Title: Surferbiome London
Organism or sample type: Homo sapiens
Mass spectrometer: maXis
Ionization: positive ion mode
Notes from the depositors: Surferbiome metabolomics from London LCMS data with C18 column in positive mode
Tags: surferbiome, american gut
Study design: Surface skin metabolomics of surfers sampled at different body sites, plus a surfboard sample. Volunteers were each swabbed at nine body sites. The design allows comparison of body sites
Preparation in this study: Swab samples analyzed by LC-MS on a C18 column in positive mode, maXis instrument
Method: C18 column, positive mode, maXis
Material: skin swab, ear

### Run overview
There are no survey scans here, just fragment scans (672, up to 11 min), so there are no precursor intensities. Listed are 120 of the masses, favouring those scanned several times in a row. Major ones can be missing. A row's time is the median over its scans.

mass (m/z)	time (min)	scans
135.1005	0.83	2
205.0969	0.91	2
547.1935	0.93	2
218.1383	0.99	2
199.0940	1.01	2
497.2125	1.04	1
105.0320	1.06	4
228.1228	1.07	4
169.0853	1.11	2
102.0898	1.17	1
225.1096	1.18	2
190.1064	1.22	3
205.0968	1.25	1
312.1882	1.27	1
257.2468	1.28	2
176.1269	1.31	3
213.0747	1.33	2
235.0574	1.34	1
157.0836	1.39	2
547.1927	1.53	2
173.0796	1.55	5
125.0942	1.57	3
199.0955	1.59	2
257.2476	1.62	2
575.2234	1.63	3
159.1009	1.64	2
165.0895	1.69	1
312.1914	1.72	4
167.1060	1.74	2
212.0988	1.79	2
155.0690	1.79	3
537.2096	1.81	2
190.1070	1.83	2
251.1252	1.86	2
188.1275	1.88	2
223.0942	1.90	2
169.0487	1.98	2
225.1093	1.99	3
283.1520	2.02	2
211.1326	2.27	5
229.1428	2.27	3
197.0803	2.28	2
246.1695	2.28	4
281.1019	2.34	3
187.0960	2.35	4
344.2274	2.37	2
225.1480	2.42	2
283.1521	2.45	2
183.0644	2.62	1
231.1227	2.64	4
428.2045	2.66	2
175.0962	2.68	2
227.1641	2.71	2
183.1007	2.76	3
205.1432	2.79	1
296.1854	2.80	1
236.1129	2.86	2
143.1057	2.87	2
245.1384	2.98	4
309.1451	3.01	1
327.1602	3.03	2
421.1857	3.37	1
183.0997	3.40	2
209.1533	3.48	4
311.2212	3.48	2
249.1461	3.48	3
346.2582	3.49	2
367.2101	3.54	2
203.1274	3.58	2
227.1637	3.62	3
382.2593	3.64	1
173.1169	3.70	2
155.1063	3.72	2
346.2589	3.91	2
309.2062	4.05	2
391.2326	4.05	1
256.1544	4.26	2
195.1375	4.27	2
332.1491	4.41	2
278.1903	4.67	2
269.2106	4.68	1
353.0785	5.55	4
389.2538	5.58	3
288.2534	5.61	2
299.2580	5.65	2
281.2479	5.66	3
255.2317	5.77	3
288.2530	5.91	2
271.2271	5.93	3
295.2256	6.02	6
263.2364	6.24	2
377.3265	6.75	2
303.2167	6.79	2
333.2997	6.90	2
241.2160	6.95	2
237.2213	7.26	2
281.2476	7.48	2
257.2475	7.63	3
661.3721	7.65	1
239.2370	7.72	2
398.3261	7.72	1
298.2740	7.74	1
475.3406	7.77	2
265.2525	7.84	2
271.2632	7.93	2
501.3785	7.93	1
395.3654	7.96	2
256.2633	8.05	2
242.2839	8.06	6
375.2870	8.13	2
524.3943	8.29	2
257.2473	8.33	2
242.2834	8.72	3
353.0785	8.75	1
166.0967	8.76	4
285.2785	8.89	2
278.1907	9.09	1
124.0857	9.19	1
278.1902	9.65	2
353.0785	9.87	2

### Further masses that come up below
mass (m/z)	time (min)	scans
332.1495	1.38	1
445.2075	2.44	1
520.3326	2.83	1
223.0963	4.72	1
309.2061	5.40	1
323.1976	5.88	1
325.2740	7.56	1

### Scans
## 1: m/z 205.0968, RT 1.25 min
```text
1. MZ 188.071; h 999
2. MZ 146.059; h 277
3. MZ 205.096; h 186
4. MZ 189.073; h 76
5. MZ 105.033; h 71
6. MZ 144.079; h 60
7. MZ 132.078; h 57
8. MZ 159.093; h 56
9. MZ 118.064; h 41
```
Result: Likely Tryptophan, NC(Cc1c[nH]c2ccccc12)C(=O)O (C11H12N2O2, [M+H]+). Likely class: Indoles and derivatives.
Structure candidates for C11H12N2O2 [M+H]+, most likely first:
  Tryptophan, NC(Cc1c[nH]c2ccccc12)C(=O)O (80%)
  not listed (20%)
Peak assignments:
  105.033 = C7H5O+
  118.064 = C8H8N+ loss of C3H5NO2
  144.079 = C10H10N+ loss of CH3NO2
  146.059 = C9H8NO+ loss of C2H5NO
  188.071 = C11H10NO2+ loss of NH3
  205.096 = C11H13N2O2+ (precursor)

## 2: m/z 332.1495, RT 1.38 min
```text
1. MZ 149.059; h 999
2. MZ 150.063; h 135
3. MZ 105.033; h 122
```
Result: [M+NH4]+ of C18H18O5; probably Diethylene glycol dibenzoate, O=C(OCCOCCOC(=O)c1ccccc1)c1ccccc1 or a near isomer.
Structure candidates for C18H18O5 [M+NH4]+, most likely first:
  Diethylene glycol dibenzoate, O=C(OCCOCCOC(=O)c1ccccc1)c1ccccc1 (47%)
  not listed (53%)
Peak assignments:
  105.033 = C7H5O+
  149.059 = C9H9O2+

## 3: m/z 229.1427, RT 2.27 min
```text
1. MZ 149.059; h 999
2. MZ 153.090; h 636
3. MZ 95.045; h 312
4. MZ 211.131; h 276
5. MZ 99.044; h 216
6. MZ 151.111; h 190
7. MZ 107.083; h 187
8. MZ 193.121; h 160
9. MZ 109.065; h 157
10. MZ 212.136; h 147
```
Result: C12H21O4+; most likely C12H20O4 as [M+H]+. No structure assigned. This scan alone may not settle the call.
Peak assignments:
  99.044 = C5H7O2+
  109.065 = C7H9O+
  149.059 = C9H9O2+
  151.111 = C10H15O+ loss of C2H6O3
  153.090 = C9H13O2+ loss of C3H8O2
  193.121 = C12H17O2+ loss of 2 H2O
  211.131 = C12H19O3+ loss of H2O

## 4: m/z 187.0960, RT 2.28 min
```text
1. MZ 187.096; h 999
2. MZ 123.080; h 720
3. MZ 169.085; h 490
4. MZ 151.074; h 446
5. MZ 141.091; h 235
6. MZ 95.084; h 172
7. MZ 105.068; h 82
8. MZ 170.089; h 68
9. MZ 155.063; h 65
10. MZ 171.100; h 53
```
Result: C9H15O4+; most likely C9H14O4 as [M+H]+. No structure assigned.
Structure candidates for C9H14O4 [M+H]+, most likely first:
  3-(7-oxooxepan-2-yl)propanoic acid, O=C(O)CCC1CCCCC(=O)O1 (6%)
  not listed (94%)
Peak assignments:
  95.084 = C7H11+ loss of C2H4O4
  123.080 = C8H11O+ loss of CH2O2 + H2O
  141.091 = C8H13O2+ loss of CH2O2
  151.074 = C9H11O2+ loss of 2 H2O
  169.085 = C9H13O3+ loss of H2O
  187.096 = C9H15O4+ (precursor)

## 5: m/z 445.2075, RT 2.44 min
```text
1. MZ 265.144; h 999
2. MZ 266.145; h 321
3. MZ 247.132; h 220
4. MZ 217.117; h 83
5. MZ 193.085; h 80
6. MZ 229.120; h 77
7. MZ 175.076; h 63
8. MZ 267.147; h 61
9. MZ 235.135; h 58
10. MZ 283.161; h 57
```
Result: [M+H]+ of C21H32O10; probably dihydrophaseic acid 4-O-glucoside, CC(C=CC1(O)C2(C)COC1(C)CC(OC1OC(CO)C(O)C(O)C1O)C2)=CC(=O)O or a near isomer. This scan alone may not settle the call.
Peak assignments:
  175.076 = C11H11O2+
  193.085 = C11H13O3+
  229.120 = C15H17O2+
  247.132 = C15H19O3+
  265.144 = C15H21O4+

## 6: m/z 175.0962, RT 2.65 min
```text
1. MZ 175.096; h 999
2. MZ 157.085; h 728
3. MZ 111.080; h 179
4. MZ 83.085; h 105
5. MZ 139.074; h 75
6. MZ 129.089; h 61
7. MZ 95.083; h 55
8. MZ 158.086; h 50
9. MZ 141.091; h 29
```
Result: C8H14O4, [M+H]+: Suberic acid or an isomer (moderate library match). O=C(O)CCCCCCC(=O)O In shorthand, FA 8:1;O2. Class: Fatty Acyls.
Peak assignments:
  83.085 = C6H11+ loss of C2H4O4
  111.080 = C7H11O+ loss of CH2O2 + H2O
  139.074 = C8H11O2+ loss of 2 H2O
  157.085 = C8H13O3+ loss of H2O
  175.096 = C8H15O4+ (precursor)

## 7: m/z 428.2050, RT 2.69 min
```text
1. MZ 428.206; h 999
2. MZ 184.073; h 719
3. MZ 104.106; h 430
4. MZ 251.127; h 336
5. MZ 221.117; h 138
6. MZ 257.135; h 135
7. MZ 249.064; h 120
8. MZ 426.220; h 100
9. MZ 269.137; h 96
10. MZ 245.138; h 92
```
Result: Probably LPC 9:1;O2, C17H34NO9P, as [M+H]+. This scan alone may not settle the call.
Peak assignments:
  184.073 = C5H15NO4P+
  221.117 = C13H17O3+
  245.138 = C12H21O5+
  251.127 = C14H19O4+
  269.137 = C14H21O5+
  428.206 = C17H35NO9P+ (precursor)

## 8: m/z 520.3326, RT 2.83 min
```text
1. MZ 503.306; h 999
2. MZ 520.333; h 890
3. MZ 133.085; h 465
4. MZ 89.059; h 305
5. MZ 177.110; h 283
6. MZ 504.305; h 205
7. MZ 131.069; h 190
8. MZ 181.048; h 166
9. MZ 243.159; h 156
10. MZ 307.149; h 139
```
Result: Likely undecaethylene glycol, OCCOCCOCCOCCOCCOCCOCCOCCOCCOCCOCCO (C22H46O12, [M+NH4]+).
Structure candidates for C22H46O12 [M+NH4]+, most likely first:
  undecaethylene glycol, OCCOCCOCCOCCOCCOCCOCCOCCOCCOCCOCCO (85%)
  not listed (15%)
Peak assignments:
  89.059 = C4H9O2+
  131.069 = C6H11O3+
  133.085 = C6H13O3+
  181.048 = C9H9O4+
  243.159 = C13H23O4+
  503.306 = C22H47O12+ loss of NH3
  520.333 = C22H50NO12+ (precursor)

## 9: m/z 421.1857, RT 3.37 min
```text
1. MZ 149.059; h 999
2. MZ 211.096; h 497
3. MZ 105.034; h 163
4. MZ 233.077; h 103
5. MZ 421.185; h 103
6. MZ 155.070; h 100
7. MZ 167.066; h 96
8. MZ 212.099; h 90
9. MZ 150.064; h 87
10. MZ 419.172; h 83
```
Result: Likely 2-(2-Hydroxyethoxy)ethyl benzoate, O=C(OCCOCCO)c1ccccc1 (C11H14O4, [2M+H]+). Likely class: Benzene and substituted derivatives. This ion alone may not settle the call.
Peak assignments:
  105.034 = C7H5O+ benzoyl
  149.059 = C9H9O2+
  155.070 = C8H11O3+
  211.096 = C11H15O4+
  421.185 = C22H29O8+ (precursor)

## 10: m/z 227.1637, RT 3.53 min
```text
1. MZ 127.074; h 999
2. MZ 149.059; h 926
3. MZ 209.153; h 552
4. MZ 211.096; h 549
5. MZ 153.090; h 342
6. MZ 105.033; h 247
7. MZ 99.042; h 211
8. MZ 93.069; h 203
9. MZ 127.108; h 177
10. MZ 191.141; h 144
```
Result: C13H23O3+; most likely C13H22O3 as [M+H]+. No structure assigned.
Peak assignments:
  93.069 = C7H9+
  105.033 = C7H5O+
  127.074 = C7H11O2+
  153.090 = C9H13O2+ loss of C4H10O
  191.141 = C13H19O+ loss of 2 H2O
  209.153 = C13H21O2+ loss of H2O

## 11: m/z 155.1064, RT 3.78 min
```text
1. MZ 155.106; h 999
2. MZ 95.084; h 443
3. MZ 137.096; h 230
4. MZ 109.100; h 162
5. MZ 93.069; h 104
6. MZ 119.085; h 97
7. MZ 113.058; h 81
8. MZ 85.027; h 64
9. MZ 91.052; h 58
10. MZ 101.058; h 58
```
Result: C9H15O2+; most likely C9H14O2 as [M+H]+. No structure assigned. This scan alone may not settle the call.
Structure candidates for C9H14O2 [M+H]+, most likely first:
  Octahydrocoumarin, trans-(-)-, O=C1CCC2CCCCC2O1 (30%)
  5-pent-1-enyloxolan-2-one, CCCC=CC1CCC(=O)O1 (16%)
  5-(3-methylbut-1-enyl)oxolan-2-one, CC(C)C=CC1CCC(=O)O1 (4%)
  5-(2,2-dimethylcyclopropyl)oxolan-2-one, CC1(C)CC1C1CCC(=O)O1 (3%)
  not listed (47%)
Peak assignments:
  85.027 = C4H5O2+ loss of C5H10
  93.069 = C7H9+ loss of C2H6O2
  109.100 = C8H13+ loss of CH2O2
  113.058 = C6H9O2+ loss of C3H6
  119.085 = C9H11+ loss of 2 H2O
  137.096 = C9H13O+ loss of H2O
  155.106 = C9H15O2+ (precursor)

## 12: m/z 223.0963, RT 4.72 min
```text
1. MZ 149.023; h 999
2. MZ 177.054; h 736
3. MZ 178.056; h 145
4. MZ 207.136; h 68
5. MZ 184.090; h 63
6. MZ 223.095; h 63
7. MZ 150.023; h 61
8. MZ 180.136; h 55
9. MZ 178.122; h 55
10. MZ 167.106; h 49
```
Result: Likely Diethyl phthalate, CCOC(=O)c1ccccc1C(=O)OCC (C12H14O4, [M+H]+). This scan alone may not settle the call.
Structure candidates for C12H14O4 [M+H]+, most likely first:
  Diethyl phthalate, CCOC(=O)c1ccccc1C(=O)OCC (80%)
  not listed (20%)
Peak assignments:
  149.023 = C8H5O3+ loss of C4H10O
  167.106 = C10H15O2+ loss of C2O2
  177.054 = C10H9O3+ loss of C2H6O
  223.095 = C12H15O4+ (precursor)

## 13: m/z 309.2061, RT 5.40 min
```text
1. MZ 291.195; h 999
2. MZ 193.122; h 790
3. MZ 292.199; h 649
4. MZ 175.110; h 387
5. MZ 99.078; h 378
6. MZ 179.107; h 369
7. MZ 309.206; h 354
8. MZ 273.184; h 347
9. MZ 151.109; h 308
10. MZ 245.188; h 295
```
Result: Probably FA 18:4;O2, C18H28O4, as [M+H]+.

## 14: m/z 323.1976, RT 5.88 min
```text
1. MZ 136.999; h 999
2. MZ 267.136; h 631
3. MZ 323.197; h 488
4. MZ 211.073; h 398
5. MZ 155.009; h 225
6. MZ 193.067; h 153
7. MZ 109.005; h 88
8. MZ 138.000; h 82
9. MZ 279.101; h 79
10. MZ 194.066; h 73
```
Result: [M+H]+ of C15H31O5P; best candidate, uncertain: butyl 3-dibutoxyphosphorylpropanoate, CCCCOC(=O)CCP(=O)(OCCCC)OCCCC. Likely class: Organic phosphonic acids and derivatives. This scan alone may not settle the call.
Structure candidates for C15H31O5P [M+H]+, most likely first:
  butyl 3-dibutoxyphosphorylpropanoate, CCCCOC(=O)CCP(=O)(OCCCC)OCCCC (65%)
  not listed (35%)
Peak assignments:
  109.005 = C2H6O3P+
  136.999 = C3H6O4P+
  211.073 = C7H16O5P+
  267.136 = C11H24O5P+ loss of C4H8

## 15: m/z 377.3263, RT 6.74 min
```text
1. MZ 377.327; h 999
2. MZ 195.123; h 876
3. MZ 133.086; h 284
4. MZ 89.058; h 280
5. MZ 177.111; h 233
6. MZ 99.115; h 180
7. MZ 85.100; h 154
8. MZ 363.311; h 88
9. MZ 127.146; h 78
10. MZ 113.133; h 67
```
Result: C21H45O5+; most likely C21H44O5 as [M+H]+. No structure assigned.
Structure candidates for C21H44O5 [M+H]+, most likely first:
  2-[2-[2-(2-tridecoxyethoxy)ethoxy]ethoxy]ethanol, CCCCCCCCCCCCCOCCOCCOCCOCCO (43%)
  2-[2-[2-[2-(11-methyldodecoxy)ethoxy]ethoxy]ethoxy]ethanol, CC(C)CCCCCCCCCCOCCOCCOCCOCCO (5%)
  not listed (52%)
Peak assignments:
  85.100 = C6H13+
  113.133 = C8H17+
  195.123 = C8H19O5+
  363.311 = C20H43O5+ loss of CH2
  377.327 = C21H45O5+ (precursor)

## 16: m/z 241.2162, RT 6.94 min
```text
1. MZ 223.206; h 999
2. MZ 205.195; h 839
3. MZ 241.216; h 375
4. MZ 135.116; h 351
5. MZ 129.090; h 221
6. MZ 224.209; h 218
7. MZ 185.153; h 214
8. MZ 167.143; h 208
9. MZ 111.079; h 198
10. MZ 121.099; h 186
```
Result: C15H29O2+; most likely C15H28O2 as [M+H]+. No structure assigned.
Peak assignments:
  129.090 = C7H13O2+
  185.153 = C11H21O2+ loss of C4H8
  205.195 = C15H25+ loss of 2 H2O
  223.206 = C15H27O+ loss of H2O
  241.216 = C15H29O2+ (precursor)

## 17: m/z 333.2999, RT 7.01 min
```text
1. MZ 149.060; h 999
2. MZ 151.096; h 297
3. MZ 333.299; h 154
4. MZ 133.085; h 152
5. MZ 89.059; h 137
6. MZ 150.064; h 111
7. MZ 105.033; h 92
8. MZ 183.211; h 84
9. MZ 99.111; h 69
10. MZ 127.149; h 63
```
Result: C19H41O4+; most likely C19H40O4 as [M+H]+. No structure assigned.

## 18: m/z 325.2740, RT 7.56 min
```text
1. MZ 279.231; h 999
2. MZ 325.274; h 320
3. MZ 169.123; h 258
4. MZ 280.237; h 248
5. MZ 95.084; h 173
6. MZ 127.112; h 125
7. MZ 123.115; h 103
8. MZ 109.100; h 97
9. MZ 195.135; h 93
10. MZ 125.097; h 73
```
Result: A weak lead: FA 18:2;O ethyl ester, C20H36O3, [M+H]+.
Peak assignments:
  95.084 = C7H11+
  109.100 = C8H13+
  127.112 = C8H15O+
  279.231 = C18H31O2+ loss of C2H6O
  325.274 = C20H37O3+ (precursor)

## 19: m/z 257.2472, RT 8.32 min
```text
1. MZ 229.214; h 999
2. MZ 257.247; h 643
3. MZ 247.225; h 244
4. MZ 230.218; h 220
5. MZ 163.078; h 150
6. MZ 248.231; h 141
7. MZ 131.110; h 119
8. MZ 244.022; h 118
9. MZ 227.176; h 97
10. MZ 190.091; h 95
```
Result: Tentatively Ethyl myristate, CCCCCCCCCCCCCC(=O)OCC or a related isomer (C16H32O2, [M+H]+). Likely class: Fatty Acyls.
Peak assignments:
  229.214 = C14H29O2+ loss of C2H4
  257.247 = C16H33O2+ (precursor)

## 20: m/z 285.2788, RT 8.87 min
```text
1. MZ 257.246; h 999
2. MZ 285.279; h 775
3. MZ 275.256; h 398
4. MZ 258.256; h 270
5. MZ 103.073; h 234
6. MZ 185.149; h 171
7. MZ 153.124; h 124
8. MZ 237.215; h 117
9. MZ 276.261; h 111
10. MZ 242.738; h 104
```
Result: Tentatively ethyl hexadecanoate, CCCCCCCCCCCCCCCC(=O)OCC or a related isomer (C18H36O2, [M+H]+).

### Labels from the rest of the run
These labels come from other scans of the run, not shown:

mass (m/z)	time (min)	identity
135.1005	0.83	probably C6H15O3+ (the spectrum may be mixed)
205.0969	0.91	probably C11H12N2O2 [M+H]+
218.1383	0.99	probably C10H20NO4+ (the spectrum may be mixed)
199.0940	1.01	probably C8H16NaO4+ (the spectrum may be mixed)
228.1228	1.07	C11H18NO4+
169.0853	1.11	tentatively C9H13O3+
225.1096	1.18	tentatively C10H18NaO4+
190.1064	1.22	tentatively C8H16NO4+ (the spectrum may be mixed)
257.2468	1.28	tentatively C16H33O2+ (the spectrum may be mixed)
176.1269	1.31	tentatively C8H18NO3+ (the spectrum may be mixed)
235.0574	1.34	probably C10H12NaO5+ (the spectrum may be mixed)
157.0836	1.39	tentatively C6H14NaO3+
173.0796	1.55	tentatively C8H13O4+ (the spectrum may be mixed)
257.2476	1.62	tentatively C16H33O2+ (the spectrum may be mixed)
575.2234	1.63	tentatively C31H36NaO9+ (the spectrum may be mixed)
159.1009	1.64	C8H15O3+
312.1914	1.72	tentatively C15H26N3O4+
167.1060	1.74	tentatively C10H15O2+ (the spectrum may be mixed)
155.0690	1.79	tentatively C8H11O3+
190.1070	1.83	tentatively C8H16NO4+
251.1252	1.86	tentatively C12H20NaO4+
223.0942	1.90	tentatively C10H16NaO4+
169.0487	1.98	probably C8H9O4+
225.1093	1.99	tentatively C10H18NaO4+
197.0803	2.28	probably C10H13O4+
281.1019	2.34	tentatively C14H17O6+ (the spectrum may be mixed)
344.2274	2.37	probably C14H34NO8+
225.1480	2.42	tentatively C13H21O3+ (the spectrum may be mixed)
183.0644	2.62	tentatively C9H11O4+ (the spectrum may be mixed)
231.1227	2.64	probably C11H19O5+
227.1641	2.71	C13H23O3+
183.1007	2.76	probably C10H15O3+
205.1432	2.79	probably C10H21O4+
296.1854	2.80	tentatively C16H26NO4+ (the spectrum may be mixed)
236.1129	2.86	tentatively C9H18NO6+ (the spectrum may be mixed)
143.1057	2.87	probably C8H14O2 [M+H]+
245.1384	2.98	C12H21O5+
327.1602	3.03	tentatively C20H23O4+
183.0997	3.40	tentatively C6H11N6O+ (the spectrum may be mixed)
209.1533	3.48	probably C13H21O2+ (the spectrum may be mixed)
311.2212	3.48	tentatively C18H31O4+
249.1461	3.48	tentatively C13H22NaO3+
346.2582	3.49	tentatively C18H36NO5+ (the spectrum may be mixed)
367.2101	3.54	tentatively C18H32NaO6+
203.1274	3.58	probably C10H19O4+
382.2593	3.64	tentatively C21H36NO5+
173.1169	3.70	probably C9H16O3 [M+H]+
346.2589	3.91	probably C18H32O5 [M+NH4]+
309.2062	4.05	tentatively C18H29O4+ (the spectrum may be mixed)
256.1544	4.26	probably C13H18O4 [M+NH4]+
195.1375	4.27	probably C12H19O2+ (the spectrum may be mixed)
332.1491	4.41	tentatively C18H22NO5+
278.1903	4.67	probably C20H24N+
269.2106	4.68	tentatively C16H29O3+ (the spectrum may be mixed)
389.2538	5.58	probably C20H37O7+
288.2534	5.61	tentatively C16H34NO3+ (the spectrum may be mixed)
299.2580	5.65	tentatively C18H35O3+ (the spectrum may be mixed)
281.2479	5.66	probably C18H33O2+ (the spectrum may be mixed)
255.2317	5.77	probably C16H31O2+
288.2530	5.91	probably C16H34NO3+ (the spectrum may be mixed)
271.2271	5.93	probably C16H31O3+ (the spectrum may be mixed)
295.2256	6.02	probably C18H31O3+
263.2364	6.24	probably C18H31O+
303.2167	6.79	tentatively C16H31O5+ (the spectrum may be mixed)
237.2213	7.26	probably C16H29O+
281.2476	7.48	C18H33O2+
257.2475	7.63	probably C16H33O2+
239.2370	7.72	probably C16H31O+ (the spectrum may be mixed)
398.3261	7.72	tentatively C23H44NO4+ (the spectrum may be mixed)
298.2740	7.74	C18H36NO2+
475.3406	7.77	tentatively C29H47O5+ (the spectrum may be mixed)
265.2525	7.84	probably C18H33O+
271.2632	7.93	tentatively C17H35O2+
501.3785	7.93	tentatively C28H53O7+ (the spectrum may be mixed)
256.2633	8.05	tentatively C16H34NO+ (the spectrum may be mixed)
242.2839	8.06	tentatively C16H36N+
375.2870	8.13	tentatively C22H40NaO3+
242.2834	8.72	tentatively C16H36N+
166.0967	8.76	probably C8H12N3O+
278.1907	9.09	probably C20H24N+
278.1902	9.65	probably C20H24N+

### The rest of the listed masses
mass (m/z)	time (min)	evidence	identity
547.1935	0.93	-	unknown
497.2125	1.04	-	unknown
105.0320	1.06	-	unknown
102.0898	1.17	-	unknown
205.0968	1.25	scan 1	likely Tryptophan, C11H12N2O2 [M+H]+
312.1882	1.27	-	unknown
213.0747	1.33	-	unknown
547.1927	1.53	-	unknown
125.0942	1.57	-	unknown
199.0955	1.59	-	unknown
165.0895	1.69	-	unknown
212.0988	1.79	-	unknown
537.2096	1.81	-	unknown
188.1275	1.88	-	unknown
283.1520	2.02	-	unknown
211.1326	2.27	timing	probably [M+H-H2O]+ of the molecule that gives 229.1428 (C12H20O4)
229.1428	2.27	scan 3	probably C12H20O4 [M+H]+
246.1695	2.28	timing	probably [M+NH4]+ of the molecule that gives 229.1428 (C12H20O4)
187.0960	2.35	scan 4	probably C9H14O4 [M+H]+
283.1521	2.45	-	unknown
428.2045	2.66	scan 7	likely LPC 9:1;O2, C17H34NO9P [M+H]+
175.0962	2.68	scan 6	tentatively Suberic acid or an isomer, C8H14O4 [M+H]+
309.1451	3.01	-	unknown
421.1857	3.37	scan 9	likely 2-(2-Hydroxyethoxy)ethyl benzoate, C11H14O4 [2M+H]+, usually a lab contaminant
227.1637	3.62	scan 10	probably C13H22O3 [M+H]+
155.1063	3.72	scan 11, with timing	probably [M+H-H2O]+ of the molecule that gives 173.1169 (C9H16O3)
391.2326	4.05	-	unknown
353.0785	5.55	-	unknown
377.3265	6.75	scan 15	probably C21H44O5 [M+H]+
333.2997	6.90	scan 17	probably C19H40O4 [M+H]+
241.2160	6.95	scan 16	probably C15H28O2 [M+H]+
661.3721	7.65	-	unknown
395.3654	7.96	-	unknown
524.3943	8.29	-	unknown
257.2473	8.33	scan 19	tentatively Ethyl myristate or an isomer, C16H32O2 [M+H]+
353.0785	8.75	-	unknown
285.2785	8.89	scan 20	tentatively ethyl hexadecanoate or an isomer, C18H36O2 [M+H]+
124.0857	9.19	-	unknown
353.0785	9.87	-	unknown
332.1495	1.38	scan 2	likely Diethylene glycol dibenzoate or an isomer, C18H18O5 [M+NH4]+, usually a lab contaminant
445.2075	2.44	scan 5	likely dihydrophaseic acid 4-O-glucoside or an isomer, C21H32O10 [M+H]+
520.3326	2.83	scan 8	likely undecaethylene glycol, C22H46O12 [M+NH4]+, usually a lab contaminant
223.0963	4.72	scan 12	likely Diethyl phthalate, C12H14O4 [M+H]+, usually a lab contaminant
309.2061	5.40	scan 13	likely FA 18:4;O2, C18H28O4 [M+H]+
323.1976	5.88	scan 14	tentatively butyl 3-dibutoxyphosphorylpropanoate, C15H31O5P [M+H]+, usually a lab contaminant
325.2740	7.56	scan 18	tentatively FA 18:2;O ethyl ester, C20H36O3 [M+H]+

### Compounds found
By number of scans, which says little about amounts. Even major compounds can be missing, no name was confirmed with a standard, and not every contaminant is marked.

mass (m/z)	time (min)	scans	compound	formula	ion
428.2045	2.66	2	likely LPC 9:1;O2	C17H34NO9P	[M+H]+
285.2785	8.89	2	tentatively ethyl hexadecanoate or an isomer	C18H36O2	[M+H]+
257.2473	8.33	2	tentatively Ethyl myristate or an isomer	C16H32O2	[M+H]+
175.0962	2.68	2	tentatively Suberic acid or an isomer	C8H14O4	[M+H]+
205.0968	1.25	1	likely Tryptophan	C11H12N2O2	[M+H]+
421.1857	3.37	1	likely 2-(2-Hydroxyethoxy)ethyl benzoate, usually a lab contaminant	C11H14O4	[2M+H]+
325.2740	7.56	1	tentatively FA 18:2;O ethyl ester	C20H36O3	[M+H]+
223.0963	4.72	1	likely Diethyl phthalate, usually a lab contaminant	C12H14O4	[M+H]+
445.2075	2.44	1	likely dihydrophaseic acid 4-O-glucoside or an isomer	C21H32O10	[M+H]+
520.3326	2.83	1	likely undecaethylene glycol, usually a lab contaminant	C22H46O12	[M+NH4]+
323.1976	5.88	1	tentatively butyl 3-dibutoxyphosphorylpropanoate, usually a lab contaminant	C15H31O5P	[M+H]+
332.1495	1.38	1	likely Diethylene glycol dibenzoate or an isomer, usually a lab contaminant	C18H18O5	[M+NH4]+
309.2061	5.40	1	likely FA 18:4;O2	C18H28O4	[M+H]+